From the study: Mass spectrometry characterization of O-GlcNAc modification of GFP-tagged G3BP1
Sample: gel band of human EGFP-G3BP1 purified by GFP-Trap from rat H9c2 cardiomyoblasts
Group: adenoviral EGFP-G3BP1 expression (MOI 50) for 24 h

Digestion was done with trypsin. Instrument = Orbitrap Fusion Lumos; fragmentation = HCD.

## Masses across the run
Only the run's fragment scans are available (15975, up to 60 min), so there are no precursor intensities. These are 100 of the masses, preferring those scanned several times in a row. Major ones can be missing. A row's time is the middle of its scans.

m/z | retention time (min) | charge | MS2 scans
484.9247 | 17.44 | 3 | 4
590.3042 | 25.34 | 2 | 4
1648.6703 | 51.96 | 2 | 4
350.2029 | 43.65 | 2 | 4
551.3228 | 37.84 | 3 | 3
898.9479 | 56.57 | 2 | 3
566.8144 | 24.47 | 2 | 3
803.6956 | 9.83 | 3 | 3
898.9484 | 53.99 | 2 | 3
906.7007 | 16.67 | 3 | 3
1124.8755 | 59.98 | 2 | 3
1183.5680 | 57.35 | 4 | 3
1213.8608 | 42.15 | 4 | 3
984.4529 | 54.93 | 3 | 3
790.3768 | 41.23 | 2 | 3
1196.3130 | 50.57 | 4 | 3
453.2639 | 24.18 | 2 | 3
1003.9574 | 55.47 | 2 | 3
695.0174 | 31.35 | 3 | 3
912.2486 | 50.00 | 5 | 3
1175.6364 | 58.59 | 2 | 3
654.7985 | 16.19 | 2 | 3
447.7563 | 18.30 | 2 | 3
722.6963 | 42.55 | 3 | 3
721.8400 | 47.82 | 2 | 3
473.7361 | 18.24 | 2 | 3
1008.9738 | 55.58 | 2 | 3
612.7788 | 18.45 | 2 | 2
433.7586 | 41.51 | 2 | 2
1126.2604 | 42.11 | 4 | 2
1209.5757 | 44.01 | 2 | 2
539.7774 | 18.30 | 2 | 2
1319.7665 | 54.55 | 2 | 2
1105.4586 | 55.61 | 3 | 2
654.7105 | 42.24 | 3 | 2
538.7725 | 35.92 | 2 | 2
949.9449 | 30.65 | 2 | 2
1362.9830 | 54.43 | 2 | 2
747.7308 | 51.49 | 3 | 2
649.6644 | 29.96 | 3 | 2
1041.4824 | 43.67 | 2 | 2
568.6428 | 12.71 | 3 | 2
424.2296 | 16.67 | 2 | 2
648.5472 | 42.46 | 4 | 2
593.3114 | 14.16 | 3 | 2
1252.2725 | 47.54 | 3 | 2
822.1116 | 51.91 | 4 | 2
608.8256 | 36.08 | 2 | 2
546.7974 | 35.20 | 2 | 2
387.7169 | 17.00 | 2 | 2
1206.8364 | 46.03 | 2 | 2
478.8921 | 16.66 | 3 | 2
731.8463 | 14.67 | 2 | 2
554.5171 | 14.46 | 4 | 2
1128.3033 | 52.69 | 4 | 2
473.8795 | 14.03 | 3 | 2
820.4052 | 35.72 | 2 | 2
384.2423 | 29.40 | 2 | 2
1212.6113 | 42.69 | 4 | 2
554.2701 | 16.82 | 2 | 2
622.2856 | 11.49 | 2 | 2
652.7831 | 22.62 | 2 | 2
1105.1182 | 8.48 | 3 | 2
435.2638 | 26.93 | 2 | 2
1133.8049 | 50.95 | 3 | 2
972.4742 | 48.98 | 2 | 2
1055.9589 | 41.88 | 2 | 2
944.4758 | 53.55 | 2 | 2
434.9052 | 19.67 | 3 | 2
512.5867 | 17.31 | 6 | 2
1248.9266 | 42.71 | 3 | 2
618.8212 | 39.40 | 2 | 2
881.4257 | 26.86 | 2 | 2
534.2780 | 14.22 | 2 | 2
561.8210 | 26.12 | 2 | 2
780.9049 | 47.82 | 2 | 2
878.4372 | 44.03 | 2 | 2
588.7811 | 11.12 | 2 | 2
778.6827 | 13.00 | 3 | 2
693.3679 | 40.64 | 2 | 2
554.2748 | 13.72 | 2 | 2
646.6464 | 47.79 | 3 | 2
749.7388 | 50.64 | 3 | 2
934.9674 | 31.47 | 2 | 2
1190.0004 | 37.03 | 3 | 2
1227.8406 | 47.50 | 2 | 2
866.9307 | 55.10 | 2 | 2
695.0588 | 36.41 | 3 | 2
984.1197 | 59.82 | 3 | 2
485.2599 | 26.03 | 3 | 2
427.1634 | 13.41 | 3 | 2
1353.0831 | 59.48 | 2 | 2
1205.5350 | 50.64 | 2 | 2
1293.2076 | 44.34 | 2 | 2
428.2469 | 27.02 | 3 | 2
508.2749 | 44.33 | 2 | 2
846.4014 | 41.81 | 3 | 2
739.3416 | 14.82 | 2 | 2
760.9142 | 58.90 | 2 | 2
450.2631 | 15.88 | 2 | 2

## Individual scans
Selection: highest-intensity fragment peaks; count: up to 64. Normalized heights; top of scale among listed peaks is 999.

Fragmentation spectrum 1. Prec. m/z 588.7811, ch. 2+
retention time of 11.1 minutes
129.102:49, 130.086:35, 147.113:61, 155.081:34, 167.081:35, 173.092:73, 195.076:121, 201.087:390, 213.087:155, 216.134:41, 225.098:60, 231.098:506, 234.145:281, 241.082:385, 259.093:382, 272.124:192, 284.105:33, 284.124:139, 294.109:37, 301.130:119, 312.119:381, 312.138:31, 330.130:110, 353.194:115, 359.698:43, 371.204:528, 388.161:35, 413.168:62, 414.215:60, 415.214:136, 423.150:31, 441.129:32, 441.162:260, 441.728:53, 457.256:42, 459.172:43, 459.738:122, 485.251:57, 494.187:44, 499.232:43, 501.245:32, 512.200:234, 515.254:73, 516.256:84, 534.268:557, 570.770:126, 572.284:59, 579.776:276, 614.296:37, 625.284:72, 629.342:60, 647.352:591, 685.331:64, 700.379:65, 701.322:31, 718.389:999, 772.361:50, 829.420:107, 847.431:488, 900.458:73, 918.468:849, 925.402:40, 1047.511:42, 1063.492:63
Best candidate: EEAEALYHSK
Match confidence: high
Close rivals: none in contention
From: Keratin, type II cytoskeletal 2 epidermal (KRT2, P35908, Homo sapiens) (or a close relative), a common contaminant
Peaks accounted for:
  129.102 y1-18
  130.086 y1-17
  147.113 y1
  173.092 int. EA-28
  201.087 int. EA
  216.134 y2-18
  225.098 int. HS
  231.098 a2
  234.145 y2
  241.082 b2-18
  259.093 b2
  272.124 int. AEA
  301.130 int. YH
  312.119 b3-18
  330.130 b3
  353.194 y3-18
  359.698 y6^2+
  371.204 y3
  388.161 int. YHS
  414.215 int. LYH
  415.214 y7-18^2+
  441.162 b4-18
  459.172 b4
  459.738 y8^2+
  485.251 int. ALYH
  501.245 int. LYHS
  512.200 b5-18
  515.254 y9-18^2+
  516.256 y4-18
  534.268 y4
  579.776 p-18^2+
  625.284 b6-18
  629.342 y5-18
  647.352 y5
  700.379 y6-18
  718.389 y6
  829.420 y7-18
  847.431 y7
  900.458 y8-18
  918.468 y8
  925.402 b8-18
  1047.511 y9

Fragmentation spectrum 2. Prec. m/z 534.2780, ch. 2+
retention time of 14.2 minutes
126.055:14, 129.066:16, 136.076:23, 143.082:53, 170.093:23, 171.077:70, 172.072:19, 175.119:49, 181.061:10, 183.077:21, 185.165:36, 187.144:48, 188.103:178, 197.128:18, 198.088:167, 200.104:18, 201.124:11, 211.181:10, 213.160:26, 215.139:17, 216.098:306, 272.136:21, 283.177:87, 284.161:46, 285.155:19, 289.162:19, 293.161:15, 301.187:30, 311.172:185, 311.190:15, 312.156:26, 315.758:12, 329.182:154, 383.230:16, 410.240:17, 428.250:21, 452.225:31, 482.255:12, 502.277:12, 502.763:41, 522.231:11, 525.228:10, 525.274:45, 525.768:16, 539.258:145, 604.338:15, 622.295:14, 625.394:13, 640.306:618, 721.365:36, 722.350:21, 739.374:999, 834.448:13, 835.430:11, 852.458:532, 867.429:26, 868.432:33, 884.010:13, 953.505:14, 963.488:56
Best candidate: NTIVTSYNR
Match confidence: high
Close rivals: none in contention
From: Aconitate hydratase, mitochondrial (Aco2, Q9ER34, Rattus norvegicus)
Peaks accounted for:
  136.076 imm Y
  175.119 y1
  185.165 int. IV-28
  187.144 int. TI-28
  188.103 a2
  197.128 int. TI-18
  198.088 b2-18
  201.124 int. VT
  213.160 int. IV
  215.139 int. TI
  216.098 b2
  272.136 y2-17
  289.162 y2
  301.187 a3
  311.172 b3-18
  312.156 b3-17
  329.182 b3
  410.240 b4-18
  428.250 b4
  452.225 y3
  522.231 y4-17
  525.274 p-18^2+
  525.768 p-17^2+
  539.258 y4
  622.295 y5-18
  640.306 y5
  721.365 y6-18
  722.350 y6-17
  739.374 y6
  834.448 y7-18
  835.430 y7-17
  852.458 y7
  953.505 y8

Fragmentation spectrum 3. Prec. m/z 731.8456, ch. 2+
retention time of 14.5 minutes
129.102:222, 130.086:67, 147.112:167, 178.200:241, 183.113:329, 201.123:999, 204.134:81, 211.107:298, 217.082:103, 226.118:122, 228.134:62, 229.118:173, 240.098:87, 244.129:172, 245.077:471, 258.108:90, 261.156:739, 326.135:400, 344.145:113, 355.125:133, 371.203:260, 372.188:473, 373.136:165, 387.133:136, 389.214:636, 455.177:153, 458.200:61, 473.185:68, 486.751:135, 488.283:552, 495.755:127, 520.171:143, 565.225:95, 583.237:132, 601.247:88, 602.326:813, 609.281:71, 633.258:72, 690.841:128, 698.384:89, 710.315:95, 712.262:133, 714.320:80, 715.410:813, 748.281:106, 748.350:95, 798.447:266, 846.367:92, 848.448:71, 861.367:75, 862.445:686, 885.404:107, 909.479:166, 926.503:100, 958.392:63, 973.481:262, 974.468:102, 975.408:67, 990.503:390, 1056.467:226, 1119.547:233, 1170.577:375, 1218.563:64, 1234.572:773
Best candidate: EVDEQM[Oxidation]LNVQNK
Match confidence: high
Close rivals: none in contention
From: Tubulin beta-4B chain (TUBB4B, P68371, Homo sapiens) (or a close relative)
Peaks accounted for:
  129.102 y1-18
  130.086 y1-17
  147.112 y1
  201.123 a2
  211.107 b2-18
  217.082 int. DE-28
  228.134 int. LN
  229.118 b2
  240.098 int. EQ-18
  244.129 y2-17
  245.077 int. DE
  258.108 int. EQ
  261.156 y2
  326.135 b3-18
  344.145 b3
  355.125 int. DEQ-18
  371.203 y3-18
  372.188 y3-17
  373.136 int. DEQ
  389.214 y3
  455.177 b4-18
  473.185 b4
  488.283 y4
  495.755 y8^2+
  520.171 int. DEQM[Oxidation]
  583.237 b5-18
  601.247 b5
  602.326 y5
  609.281 y10-17^2+
  698.384 y6-17
  715.410 y6
  748.281 b6
  798.447 y7-64
  861.367 b7
  862.445 y7
  926.503 y8-64
  973.481 y8-17
  975.408 b8
  990.503 y8
  1056.467 b9-18
  1119.547 y9
  1170.577 y10-64
  1234.572 y10

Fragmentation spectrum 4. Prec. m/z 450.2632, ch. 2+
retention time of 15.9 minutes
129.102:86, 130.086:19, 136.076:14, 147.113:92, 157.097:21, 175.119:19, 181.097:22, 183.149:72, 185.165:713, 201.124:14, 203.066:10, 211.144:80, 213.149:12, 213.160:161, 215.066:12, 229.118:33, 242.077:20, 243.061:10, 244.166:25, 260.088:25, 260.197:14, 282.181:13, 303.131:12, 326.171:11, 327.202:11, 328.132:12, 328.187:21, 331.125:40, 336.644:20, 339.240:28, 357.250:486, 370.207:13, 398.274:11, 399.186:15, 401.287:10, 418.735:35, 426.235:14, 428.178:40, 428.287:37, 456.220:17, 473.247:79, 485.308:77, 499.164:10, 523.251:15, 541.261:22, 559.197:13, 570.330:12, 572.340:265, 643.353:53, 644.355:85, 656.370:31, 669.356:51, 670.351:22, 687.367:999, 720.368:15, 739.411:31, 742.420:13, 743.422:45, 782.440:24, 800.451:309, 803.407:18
Best candidate: VLDSGAPIK
Match confidence: high
Close rivals: none in contention
From: ATP synthase F(1) complex subunit beta, mitochondrial (ATP5F1B, P06576, Homo sapiens)
Peaks accounted for:
  129.102 y1-18
  130.086 y1-17
  147.113 y1
  183.149 int. PI-28
  185.165 a2
  201.124 int. LD-28
  203.066 int. DS
  211.144 int. PI
  213.160 b2
  229.118 int. LD
  242.077 int. DSG-18
  260.088 int. DSG
  260.197 y2
  282.181 int. API
  328.187 b3
  331.125 int. DSGA
  339.240 y3-18
  357.250 y3
  428.287 y4
  485.308 y5
  572.340 y6
  669.356 y7-18
  687.367 y7
  782.440 y8-18
  800.451 y8

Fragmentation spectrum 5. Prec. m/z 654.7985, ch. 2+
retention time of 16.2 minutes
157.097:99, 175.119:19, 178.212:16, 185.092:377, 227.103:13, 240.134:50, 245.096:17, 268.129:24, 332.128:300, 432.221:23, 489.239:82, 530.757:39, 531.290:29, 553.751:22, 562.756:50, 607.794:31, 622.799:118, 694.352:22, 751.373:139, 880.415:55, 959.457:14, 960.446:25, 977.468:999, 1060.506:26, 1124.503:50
Best candidate: [Delta:H(2)C(2)]-SAM[Oxidation]PEGYVQER
Match confidence: medium
Close rivals: none in contention
From: Green fluorescent protein (GFP, P42212, Aequorea victoria), if the peptide is right
Peaks accounted for:
  157.097 a2
  175.119 y1
  185.092 b2
  227.103 int. PE
  245.096 int. M[Oxidation]P
  268.129 b3-64
  332.128 b3
  432.221 y3
  489.239 y8^2+
  530.757 y9-64^2+
  531.290 y4
  553.751 y9-18^2+
  562.756 y9^2+
  622.799 p-64^2+
  694.352 y5
  751.373 y6
  880.415 y7
  959.457 y8-18
  960.446 y8-17
  977.468 y8
  1060.506 y9-64
  1124.503 y9

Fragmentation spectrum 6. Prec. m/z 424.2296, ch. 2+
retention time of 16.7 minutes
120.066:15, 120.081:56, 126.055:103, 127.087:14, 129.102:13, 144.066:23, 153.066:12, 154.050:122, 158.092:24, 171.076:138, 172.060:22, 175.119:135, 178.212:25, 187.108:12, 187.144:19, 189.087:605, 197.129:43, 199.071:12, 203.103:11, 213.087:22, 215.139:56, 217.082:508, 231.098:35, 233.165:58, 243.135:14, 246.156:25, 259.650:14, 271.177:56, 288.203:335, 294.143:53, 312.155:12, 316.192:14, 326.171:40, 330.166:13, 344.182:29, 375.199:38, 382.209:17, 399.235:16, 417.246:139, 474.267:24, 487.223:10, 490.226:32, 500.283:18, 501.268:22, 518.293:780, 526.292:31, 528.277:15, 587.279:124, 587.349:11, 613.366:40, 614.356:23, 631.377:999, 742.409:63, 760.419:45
Best candidate: SEITELR
Match confidence: high
Close rivals: none in contention
From: Keratin, type I cytoskeletal 10 (KRT10, P13645, Homo sapiens) (or a close relative), a common contaminant
Peaks accounted for:
  158.092 y1-17
  175.119 y1
  187.144 int. IT-28
  189.087 a2
  197.129 int. IT-18
  199.071 b2-18
  203.103 int. TE-28
  213.087 int. TE-18
  215.139 int. IT
  217.082 b2
  231.098 int. TE
  243.135 int. EI
  259.650 y4^2+
  271.177 y2-17
  288.203 y2
  312.155 b3-18
  316.192 y5^2+
  326.171 int. EIT-18
  330.166 b3
  344.182 int. EIT
  399.235 y3-18
  417.246 y3
  500.283 y4-18
  501.268 y4-17
  518.293 y4
  613.366 y5-18
  614.356 y5-17
  631.377 y5
  742.409 y6-18
  760.419 y6

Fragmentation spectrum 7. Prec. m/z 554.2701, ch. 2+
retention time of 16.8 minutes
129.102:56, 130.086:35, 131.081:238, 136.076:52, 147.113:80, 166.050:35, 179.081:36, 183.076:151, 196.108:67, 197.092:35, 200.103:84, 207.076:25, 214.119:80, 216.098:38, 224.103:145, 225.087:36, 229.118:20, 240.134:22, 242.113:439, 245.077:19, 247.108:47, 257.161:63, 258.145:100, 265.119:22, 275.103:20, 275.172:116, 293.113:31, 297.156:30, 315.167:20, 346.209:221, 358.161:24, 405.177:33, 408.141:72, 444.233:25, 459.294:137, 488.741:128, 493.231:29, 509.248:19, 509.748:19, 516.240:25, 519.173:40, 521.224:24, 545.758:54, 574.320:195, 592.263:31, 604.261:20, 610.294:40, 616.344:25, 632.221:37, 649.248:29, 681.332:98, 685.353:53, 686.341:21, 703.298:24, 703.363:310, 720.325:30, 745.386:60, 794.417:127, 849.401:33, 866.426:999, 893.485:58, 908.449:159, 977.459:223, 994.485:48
Best candidate: [Acetyl]-AQYEDIAQK
Match confidence: medium
Close rivals: none in contention
From: Keratin, type II cytoskeletal 1 (KRT1, P04264, Homo sapiens) (or a close relative), a common contaminant, if the peptide is right
Peaks accounted for:
  129.102 y1-18
  130.086 y1-17
  136.076 imm Y
  147.113 y1
  200.103 int. AQ
  214.119 a2
  224.103 b2-18
  225.087 b2-17
  229.118 int. DI
  242.113 b2
  245.077 int. ED
  257.161 y2-18
  258.145 y2-17
  265.119 int. YE-28
  275.103 int. YE-18
  275.172 y2
  293.113 int. YE
  346.209 y3
  358.161 int. EDI
  405.177 b3
  408.141 int. YED
  459.294 y4
  488.741 y8-18^2+
  521.224 int. YEDI
  545.758 p-17^2+
  574.320 y5
  632.221 b5-17
  649.248 b5
  685.353 y6-18
  686.341 y6-17
  703.363 y6
  849.401 y7-17
  866.426 y7
  977.459 y8-17
  994.485 y8

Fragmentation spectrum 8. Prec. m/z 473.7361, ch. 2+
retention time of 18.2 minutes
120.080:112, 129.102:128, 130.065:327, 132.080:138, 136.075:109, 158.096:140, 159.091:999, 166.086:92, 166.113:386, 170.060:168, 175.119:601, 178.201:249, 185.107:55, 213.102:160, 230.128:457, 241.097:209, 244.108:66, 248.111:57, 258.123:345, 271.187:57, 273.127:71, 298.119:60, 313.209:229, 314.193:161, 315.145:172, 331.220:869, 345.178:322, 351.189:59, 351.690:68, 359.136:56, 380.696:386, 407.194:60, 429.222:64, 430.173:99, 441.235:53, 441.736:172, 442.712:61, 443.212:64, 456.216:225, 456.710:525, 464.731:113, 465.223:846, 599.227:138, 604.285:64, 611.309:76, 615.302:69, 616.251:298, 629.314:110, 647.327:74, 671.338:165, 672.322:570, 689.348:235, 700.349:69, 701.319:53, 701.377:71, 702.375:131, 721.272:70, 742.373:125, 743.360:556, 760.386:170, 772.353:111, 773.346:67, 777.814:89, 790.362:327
Best candidate: WAGWDRR
Match confidence: high
Close rivals: none in contention
From: Protease 1 (P15636, Achromobacter lyticus), a common contaminant
Peaks accounted for:
  159.091 imm W
  175.119 y1
  230.128 a2
  244.108 int. GW
  258.123 b2
  313.209 y2-18
  314.193 y2-17
  315.145 b3
  331.220 y2
  345.178 y5^2+
  359.136 int. GWD
  380.696 y6^2+
  429.222 y3-17
  430.173 int. AGWD
  464.731 p-18^2+
  465.223 p-17^2+
  615.302 y4-17
  616.251 b5
  671.338 y5-18
  672.322 y5-17
  689.348 y5
  742.373 y6-18
  743.360 y6-17
  760.386 y6
  772.353 b6

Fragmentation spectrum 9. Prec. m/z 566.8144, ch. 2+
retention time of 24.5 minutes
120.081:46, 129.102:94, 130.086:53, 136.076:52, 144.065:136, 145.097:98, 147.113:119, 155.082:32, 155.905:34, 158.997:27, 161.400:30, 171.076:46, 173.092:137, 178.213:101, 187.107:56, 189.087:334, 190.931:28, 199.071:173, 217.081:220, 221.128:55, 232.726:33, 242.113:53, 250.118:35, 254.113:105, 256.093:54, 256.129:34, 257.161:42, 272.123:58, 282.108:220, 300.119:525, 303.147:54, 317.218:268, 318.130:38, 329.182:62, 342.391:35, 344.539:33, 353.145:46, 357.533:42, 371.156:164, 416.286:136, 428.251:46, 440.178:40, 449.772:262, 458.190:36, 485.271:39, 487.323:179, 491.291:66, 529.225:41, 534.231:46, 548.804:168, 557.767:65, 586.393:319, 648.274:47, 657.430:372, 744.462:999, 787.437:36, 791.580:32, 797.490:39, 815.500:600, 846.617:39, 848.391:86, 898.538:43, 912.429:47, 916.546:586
Best candidate: DTTASAVAVGLK
Match confidence: high
Close rivals: none in contention
From: Trifunctional enzyme subunit alpha, mitochondrial (Hadha, Q64428, Rattus norvegicus)
Peaks accounted for:
  129.102 y1-18
  130.086 y1-17
  145.097 int. TA-28
  147.113 y1
  155.082 int. TA-18
  173.092 int. TA
  189.087 a2
  199.071 b2-18
  217.081 b2
  300.119 b3-18
  317.218 y3
  318.130 b3
  329.182 int. ASAV
  371.156 b4-18
  416.286 y4
  449.772 y10-18^2+
  458.190 b5-18
  487.323 y5
  529.225 b6-18
  586.393 y6
  657.430 y7
  744.462 y8
  797.490 y9-18
  815.500 y9
  898.538 y10-18
  916.546 y10

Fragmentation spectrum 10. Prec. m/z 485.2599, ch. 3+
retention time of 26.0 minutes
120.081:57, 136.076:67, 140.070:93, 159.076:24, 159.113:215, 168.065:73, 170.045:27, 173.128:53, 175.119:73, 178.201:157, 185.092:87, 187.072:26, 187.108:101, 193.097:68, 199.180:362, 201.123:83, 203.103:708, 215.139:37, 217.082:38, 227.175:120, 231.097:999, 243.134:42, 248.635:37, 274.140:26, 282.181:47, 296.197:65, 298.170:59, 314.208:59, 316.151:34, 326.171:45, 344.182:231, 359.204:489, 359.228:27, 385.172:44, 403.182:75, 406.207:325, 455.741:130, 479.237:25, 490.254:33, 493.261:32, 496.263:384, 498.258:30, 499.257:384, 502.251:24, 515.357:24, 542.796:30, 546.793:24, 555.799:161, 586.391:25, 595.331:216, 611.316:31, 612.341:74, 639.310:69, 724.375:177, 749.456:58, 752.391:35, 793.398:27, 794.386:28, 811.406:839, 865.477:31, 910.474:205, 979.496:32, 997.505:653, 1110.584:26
Best candidate: TELISVSEVHPSR
Match confidence: high
Close rivals: none in contention
From: Signal transducer and activator of transcription (Q7TP57, Rattus norvegicus)
Peaks accounted for:
  159.113 int. SV-28
  173.128 int. IS-28
  175.119 y1
  185.092 int. PS
  187.108 int. SV
  199.180 int. LI-28
  201.123 int. IS
  203.103 a2
  215.139 int. EL-28
  217.082 int. SE
  227.175 int. LI
  231.097 b2
  243.134 int. EL
  248.635 y4^2+
  274.140 int. SVS
  296.197 int. LIS-18
  298.170 y5^2+
  314.208 int. LIS
  316.151 int. VSE
  326.171 b3-18
  344.182 b3
  359.204 y3
  403.182 int. SVSE
  406.207 y7^2+
  455.741 y8^2+
  479.237 y4-17
  490.254 y9-18^2+
  496.263 y4
  499.257 y9^2+
  546.793 y10-18^2+
  555.799 y10^2+
  595.331 y5
  612.341 y11^2+
  724.375 y6
  793.398 y7-18
  794.386 y7-17
  811.406 y7
  910.474 y8
  979.496 y9-18
  997.505 y9
  1110.584 y10

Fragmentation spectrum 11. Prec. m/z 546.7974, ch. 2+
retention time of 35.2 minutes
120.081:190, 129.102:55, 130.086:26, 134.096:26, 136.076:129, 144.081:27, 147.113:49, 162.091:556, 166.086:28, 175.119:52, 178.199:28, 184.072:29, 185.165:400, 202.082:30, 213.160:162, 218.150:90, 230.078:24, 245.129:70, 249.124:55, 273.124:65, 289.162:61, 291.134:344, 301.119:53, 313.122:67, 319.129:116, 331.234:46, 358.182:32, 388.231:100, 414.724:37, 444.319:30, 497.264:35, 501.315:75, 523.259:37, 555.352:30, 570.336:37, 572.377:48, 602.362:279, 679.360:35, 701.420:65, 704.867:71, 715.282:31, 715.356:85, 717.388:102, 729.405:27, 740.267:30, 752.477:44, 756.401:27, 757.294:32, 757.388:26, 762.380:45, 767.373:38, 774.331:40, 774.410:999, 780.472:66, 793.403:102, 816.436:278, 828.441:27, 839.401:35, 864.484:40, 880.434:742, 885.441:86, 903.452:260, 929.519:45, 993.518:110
Best candidate: VLSNRPIM[Oxidation]F
Match confidence: high
Close rivals: none in contention
From: Ras GTPase-activating protein-binding protein 1 (G3BP1, Q13283, Homo sapiens)
Peaks accounted for:
  120.081 imm F
  166.086 y1
  185.165 a2
  213.160 b2
  249.124 y2-64
  313.122 y2
  358.182 int. SNR
  497.264 y8^2+
  523.259 y4
  570.336 b5
  679.360 y5
  729.405 y6-64
  752.477 a7
  780.472 b7
  793.403 y6
  816.436 y7-64
  880.434 y7
  929.519 y8-64
  993.518 y8

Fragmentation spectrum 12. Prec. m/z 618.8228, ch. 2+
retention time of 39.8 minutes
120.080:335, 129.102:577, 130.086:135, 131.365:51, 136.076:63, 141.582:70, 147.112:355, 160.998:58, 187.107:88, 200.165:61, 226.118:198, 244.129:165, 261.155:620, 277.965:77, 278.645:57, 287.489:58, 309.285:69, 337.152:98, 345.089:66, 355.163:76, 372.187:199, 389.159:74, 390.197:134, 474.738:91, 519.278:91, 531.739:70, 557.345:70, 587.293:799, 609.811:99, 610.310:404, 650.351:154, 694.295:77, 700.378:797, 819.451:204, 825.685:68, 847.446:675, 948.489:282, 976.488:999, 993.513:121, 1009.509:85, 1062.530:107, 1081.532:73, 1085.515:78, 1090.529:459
Best candidate: RAPFDLFENK
Match confidence: high
Close rivals: none in contention
From: Heat shock protein HSP 90-beta (Hsp90ab1, P34058, Rattus norvegicus) (or a close relative)
Peaks accounted for:
  120.080 imm F
  129.102 y1-18
  130.086 y1-17
  147.112 y1
  244.129 y2-17
  261.155 y2
  372.187 y3-18
  390.197 y3
  587.293 b5
  609.811 p-18^2+
  610.310 p-17^2+
  650.351 y5
  700.378 b6
  819.451 a7
  847.446 b7
  948.489 a8
  976.488 b8
  1062.530 y9-18
  1090.529 b9

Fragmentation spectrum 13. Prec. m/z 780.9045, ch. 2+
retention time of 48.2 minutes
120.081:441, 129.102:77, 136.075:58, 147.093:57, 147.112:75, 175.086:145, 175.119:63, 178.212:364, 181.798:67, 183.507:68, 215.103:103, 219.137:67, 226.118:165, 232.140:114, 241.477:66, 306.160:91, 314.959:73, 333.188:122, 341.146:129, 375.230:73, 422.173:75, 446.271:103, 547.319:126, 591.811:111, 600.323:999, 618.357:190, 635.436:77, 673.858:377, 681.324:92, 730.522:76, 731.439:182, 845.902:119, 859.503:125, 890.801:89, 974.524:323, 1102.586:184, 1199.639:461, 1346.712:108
Best candidate: VDFPQDQLATLTGR
Match confidence: fairly high
Close rivals: none in contention
From: Malate dehydrogenase, mitochondrial (Mdh2, P04636, Rattus norvegicus)
Peaks accounted for:
  120.081 imm F
  175.119 y1
  215.103 b2
  226.118 int. PQ
  232.140 y2
  333.188 y3
  341.146 int. PQD
  446.271 y4
  547.319 y5
  591.811 y11-17^2+
  600.323 y11^2+
  618.357 y6
  673.858 y12^2+
  731.439 y7
  859.503 y8
  974.524 y9
  1102.586 y10
  1199.639 y11
  1346.712 y12

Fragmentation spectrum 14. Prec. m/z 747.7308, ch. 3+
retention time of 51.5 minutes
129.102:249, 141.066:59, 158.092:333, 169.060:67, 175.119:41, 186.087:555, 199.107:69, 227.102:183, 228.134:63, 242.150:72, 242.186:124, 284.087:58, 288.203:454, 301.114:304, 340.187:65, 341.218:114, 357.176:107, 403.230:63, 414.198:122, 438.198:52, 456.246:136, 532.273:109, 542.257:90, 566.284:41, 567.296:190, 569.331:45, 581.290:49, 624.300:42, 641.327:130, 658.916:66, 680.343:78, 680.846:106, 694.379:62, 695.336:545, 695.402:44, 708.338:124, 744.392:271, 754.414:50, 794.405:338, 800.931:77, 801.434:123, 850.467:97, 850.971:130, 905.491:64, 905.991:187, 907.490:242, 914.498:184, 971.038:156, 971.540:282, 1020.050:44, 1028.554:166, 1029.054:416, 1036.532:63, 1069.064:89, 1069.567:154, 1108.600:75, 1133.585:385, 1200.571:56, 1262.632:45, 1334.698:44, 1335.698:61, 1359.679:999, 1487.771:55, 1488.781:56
Best candidate: NADLQVLKPEPELVYEDLR
Match confidence: high
Close rivals: none in contention
From: Polymeric immunoglobulin receptor (PIGR, P01833, Homo sapiens)
Peaks accounted for:
  158.092 a2
  169.060 b2-17
  175.119 y1
  186.087 b2
  199.107 int. PE-28
  227.102 int. PE
  228.134 int. QV
  242.150 int. LQ
  242.186 int. LK
  284.087 b3-17
  288.203 y2
  301.114 b3
  340.187 int. PEL
  341.218 int. LQV
  357.176 int. DLQ
  403.230 y3
  414.198 b4
  456.246 int. DLQV
  532.273 y4
  542.257 b5
  566.284 int. PEPEL
  567.296 y9^2+
  624.300 b6-17
  641.327 b6
  680.343 y11^2+
  680.846 y11^2+ M+1
  695.336 y5
  744.392 y12^2+
  754.414 b7
  794.405 y6
  800.931 y13^2+
  801.434 y13^2+ M+1
  850.467 y14^2+
  850.971 y14^2+ M+1
  905.491 y15-18^2+
  905.991 y15-17^2+
  907.490 y7
  914.498 y15^2+
  971.038 y16^2+
  971.540 y16^2+ M+1
  1028.554 y17^2+
  1036.532 y8
  1108.600 b10
  1133.585 y9
  1262.632 y10
  1334.698 b12
  1335.698 b12 M+1
  1359.679 y11
  1487.771 y12
  1488.781 y12 M+1

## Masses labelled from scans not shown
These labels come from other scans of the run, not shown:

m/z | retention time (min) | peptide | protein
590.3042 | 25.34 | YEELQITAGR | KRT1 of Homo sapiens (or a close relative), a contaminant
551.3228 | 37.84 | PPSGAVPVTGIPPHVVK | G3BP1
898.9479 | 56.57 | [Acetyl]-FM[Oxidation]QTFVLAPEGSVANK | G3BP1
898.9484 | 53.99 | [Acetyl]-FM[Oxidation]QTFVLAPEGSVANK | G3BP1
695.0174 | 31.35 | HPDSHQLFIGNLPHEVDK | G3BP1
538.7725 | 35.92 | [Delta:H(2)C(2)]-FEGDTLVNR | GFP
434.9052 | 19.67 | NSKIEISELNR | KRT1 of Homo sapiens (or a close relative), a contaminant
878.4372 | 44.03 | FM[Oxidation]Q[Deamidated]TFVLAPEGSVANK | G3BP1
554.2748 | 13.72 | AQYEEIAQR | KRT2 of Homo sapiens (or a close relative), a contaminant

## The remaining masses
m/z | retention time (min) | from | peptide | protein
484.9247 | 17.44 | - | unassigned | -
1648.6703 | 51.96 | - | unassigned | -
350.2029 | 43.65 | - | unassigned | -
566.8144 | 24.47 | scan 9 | DTTASAVAVGLK | Hadha
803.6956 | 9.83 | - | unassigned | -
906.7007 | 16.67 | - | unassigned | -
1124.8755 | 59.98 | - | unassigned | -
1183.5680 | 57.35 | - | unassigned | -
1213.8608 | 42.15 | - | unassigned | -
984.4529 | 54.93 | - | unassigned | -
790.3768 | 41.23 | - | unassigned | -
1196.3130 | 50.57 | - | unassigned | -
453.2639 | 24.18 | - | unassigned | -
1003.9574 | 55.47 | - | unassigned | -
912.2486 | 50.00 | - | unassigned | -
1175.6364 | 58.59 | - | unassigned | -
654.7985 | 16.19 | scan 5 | [Delta:H(2)C(2)]-SAM[Oxidation]PEGYVQER (uncertain) | GFP, if the peptide is right
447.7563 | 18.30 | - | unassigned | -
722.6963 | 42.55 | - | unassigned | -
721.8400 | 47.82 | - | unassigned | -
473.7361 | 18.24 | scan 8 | WAGWDRR | Protease 1 (P15636) of Achromobacter lyticus, a contaminant
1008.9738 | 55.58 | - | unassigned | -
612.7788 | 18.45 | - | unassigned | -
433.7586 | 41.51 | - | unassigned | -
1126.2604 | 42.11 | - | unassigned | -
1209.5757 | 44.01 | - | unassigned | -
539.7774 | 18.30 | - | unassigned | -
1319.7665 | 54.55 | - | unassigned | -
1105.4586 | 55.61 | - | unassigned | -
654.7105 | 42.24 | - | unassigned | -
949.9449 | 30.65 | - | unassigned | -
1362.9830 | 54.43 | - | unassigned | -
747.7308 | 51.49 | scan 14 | NADLQVLKPEPELVYEDLR | PIGR
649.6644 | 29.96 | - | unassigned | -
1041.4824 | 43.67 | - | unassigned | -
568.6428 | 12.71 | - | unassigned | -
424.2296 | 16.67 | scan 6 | SEITELR | KRT10 of Homo sapiens (or a close relative), a contaminant
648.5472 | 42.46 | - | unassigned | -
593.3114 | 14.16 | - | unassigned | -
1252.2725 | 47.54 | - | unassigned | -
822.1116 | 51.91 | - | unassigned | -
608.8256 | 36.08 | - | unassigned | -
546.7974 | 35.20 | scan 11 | VLSNRPIM[Oxidation]F | G3BP1
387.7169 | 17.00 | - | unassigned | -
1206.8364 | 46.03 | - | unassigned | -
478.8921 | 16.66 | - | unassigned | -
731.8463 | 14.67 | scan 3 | EVDEQM[Oxidation]LNVQNK | TUBB4B (or a close relative)
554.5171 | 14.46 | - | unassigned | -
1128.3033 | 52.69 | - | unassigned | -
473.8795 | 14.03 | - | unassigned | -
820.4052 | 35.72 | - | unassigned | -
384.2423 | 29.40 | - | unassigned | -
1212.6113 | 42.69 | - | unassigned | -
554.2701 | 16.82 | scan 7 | [Acetyl]-AQYEDIAQK (uncertain) | KRT1 of Homo sapiens (or a close relative), a contaminant, if the peptide is right
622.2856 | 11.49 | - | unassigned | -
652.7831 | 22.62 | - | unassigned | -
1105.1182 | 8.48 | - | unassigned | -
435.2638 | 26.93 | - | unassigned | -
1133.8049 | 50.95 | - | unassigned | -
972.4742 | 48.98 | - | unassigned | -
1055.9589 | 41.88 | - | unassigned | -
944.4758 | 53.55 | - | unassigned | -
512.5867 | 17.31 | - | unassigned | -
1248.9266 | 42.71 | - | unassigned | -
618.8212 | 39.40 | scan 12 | RAPFDLFENK | Hsp90ab1 (or a close relative)
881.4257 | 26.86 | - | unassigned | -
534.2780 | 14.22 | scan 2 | NTIVTSYNR | Aco2
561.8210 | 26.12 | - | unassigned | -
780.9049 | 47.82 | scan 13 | VDFPQDQLATLTGR | Mdh2
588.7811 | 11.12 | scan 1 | EEAEALYHSK | KRT2 of Homo sapiens (or a close relative), a contaminant
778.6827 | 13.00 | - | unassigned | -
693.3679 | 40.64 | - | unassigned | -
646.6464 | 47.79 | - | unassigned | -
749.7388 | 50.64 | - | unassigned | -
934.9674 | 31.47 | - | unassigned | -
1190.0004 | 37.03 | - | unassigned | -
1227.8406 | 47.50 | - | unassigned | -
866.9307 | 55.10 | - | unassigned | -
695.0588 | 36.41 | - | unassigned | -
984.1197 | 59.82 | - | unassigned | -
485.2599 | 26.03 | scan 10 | TELISVSEVHPSR | Signal transducer and activator of transcription (Q7TP57)
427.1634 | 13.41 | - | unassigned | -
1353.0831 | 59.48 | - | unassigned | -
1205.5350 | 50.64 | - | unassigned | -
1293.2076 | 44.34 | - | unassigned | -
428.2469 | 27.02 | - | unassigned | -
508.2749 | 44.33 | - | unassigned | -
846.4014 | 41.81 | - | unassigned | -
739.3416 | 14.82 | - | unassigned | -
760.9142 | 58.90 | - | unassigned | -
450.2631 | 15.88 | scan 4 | VLDSGAPIK | ATP5F1B

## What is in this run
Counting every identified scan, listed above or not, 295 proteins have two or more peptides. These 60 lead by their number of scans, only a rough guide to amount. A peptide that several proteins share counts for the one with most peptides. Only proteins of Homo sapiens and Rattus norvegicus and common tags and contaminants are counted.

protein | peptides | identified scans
Ras GTPase-activating protein-binding protein 1 (G3BP1, Q13283, Homo sapiens) | 89 | 450
Keratin, type II cytoskeletal 1 (KRT1, P04264, Homo sapiens), a common contaminant | 131 | 281
Keratin, type I cytoskeletal 9 (KRT9, P35527, Homo sapiens), a common contaminant | 95 | 220
Protease 1 (P15636, Achromobacter lyticus), a common contaminant | 48 | 194
Keratin, type I cytoskeletal 10 (KRT10, P13645, Homo sapiens), a common contaminant | 71 | 140
Keratin, type II cytoskeletal 2 epidermal (KRT2, P35908, Homo sapiens), a common contaminant | 82 | 137
Green fluorescent protein (GFP, P42212, Aequorea victoria) | 23 | 128
Albumin (ALB, P02769, Bos taurus), a common contaminant | 36 | 83
Desmoplakin (DSP, P15924, Homo sapiens) | 56 | 60
Keratin, type I cytoskeletal 14 (KRT14, P02533, Homo sapiens), a common contaminant | 44 | 60
Keratin, type II cytoskeletal 5 (KRT5, P13647, Homo sapiens), a common contaminant | 40 | 54
ATP-dependent RNA helicase DDX1 (Ddx1, Q641Y8, Rattus norvegicus) | 26 | 49
Actin, cytoplasmic 2 (ACTG1, P63261, Homo sapiens) (or a close relative) | 19 | 43
ATP-dependent RNA helicase DHX15 (DHX15, O43143, Homo sapiens) | 23 | 38
Keratin, type II cytoskeletal 6A (KRT6A, P02538, Homo sapiens), a common contaminant | 25 | 32
Keratin, type I cytoskeletal 16 (KRT16, P08779, Homo sapiens), a common contaminant | 24 | 32
Glutamine--tRNA ligase (Qars1, Q66H61, Rattus norvegicus) | 22 | 29
Nexilin (Nexn, Q9Z2J4, Rattus norvegicus) | 22 | 28
Heterogeneous nuclear ribonucleoprotein M (Hnrnpm, Q62826, Rattus norvegicus) | 19 | 28
Dermcidin (DCD, P81605, Homo sapiens), a common contaminant | 18 | 28
Myosin-9 (MYH9, P35579, Homo sapiens) | 22 | 27
Protein argonaute-2 (AGO2, Q9UKV8, Homo sapiens) | 21 | 25
Interleukin enhancer-binding factor 3 (Ilf3, Q9JIL3, Rattus norvegicus) | 19 | 25
Desmoglein-1 (DSG1, Q02413, Homo sapiens), a common contaminant | 19 | 24
Junction plakoglobin (JUP, P14923, Homo sapiens) | 19 | 22
Gelsolin (Gsn, Q68FP1, Rattus norvegicus) | 18 | 22
Trypsin (P00761, Sus scrofa), a common contaminant | 10 | 21
Hornerin (HRNR, Q86YZ3, Homo sapiens), a common contaminant | 12 | 20
Nucleolar RNA helicase 2 (Ddx21, Q3B8Q1, Rattus norvegicus) | 16 | 19
Nuclear FMR1 interacting protein 2 (Nufip2, A0ABK0LC18, Rattus norvegicus) | 16 | 19
ATP synthase F(1) complex subunit beta, mitochondrial (ATP5F1B, P06576, Homo sapiens) | 14 | 19
ATP-dependent 6-phosphofructokinase, muscle type (Pfkm, P47858, Rattus norvegicus) | 14 | 19
Heat shock protein HSP 90-beta (Hsp90ab1, P34058, Rattus norvegicus) | 18 | 18
ATP synthase F(1) complex subunit alpha, mitochondrial (ATP5F1A, P25705, Homo sapiens) | 15 | 18
Drebrin (Dbn1, Q07266, Rattus norvegicus) | 12 | 18
Caprin-1 (Caprin1, Q5M9G3, Rattus norvegicus) | 11 | 18
Desmocollin-1 (DSC1, Q08554, Homo sapiens), a common contaminant | 13 | 17
Aconitate hydratase, mitochondrial (Aco2, Q9ER34, Rattus norvegicus) | 14 | 16
Tubulin alpha-1A chain (TUBA1A, Q71U36, Homo sapiens) (or a close relative) | 12 | 16
Actin, aortic smooth muscle (ACTA2, P62736, Homo sapiens) (or a close relative) | 7 | 16
DNA replication licensing factor MCM5 (Mcm5, A0ABK0M285, Rattus norvegicus) | 14 | 15
Heat shock cognate 71 kDa protein (HSPA8, P11142, Homo sapiens) | 13 | 15
Probable ATP-dependent RNA helicase DDX17 (DDX17, Q92841, Homo sapiens) | 13 | 15
Suprabasin (SBSN, Q6UWP8, Homo sapiens) | 11 | 15
Elongation factor 1-alpha 1 (EEF1A1, P68104, Homo sapiens) (or a close relative) | 11 | 15
Albumin (ALB, P02768, Homo sapiens) | 11 | 15
Serpin B3 (SERPINB3, P29508, Homo sapiens) | 14 | 14
Cold shock domain-containing protein E1 (CSDE1, O75534, Homo sapiens) | 13 | 13
Signal transducer and activator of transcription (Q7TP57, Rattus norvegicus) | 13 | 13
MICOS complex subunit Mic60 (Immt, Q3KR86, Rattus norvegicus) | 12 | 13
Similar to SUN2 (Predicted), isoform CRA_a (Sun2, A6HST7, Rattus norvegicus) | 12 | 13
ADP/ATP translocase 1 (Slc25a4, Q05962, Rattus norvegicus) | 10 | 13
Kinesin-like protein KIF2A (KIF2A, O00139, Homo sapiens) | 12 | 12
Elongation factor 2 (Eef2, P05197, Rattus norvegicus) | 12 | 12
Nucleolin (Ncl, P13383, Rattus norvegicus) | 12 | 12
Glyceraldehyde-3-phosphate dehydrogenase (GAPDH, P04406, Homo sapiens) | 11 | 12
Sarcoplasmic/endoplasmic reticulum calcium ATPase 2 (Atp2a2, P11507, Rattus norvegicus) | 11 | 12
Protein S100-A7 (S100A7, P31151, Homo sapiens) | 4 | 12
Keratin, type II cytoskeletal 78 (KRT78, Q8N1N4, Homo sapiens), a common contaminant | 11 | 11
RNA-binding protein FXR1 (Fxr1, Q5XI81, Rattus norvegicus) | 11 | 11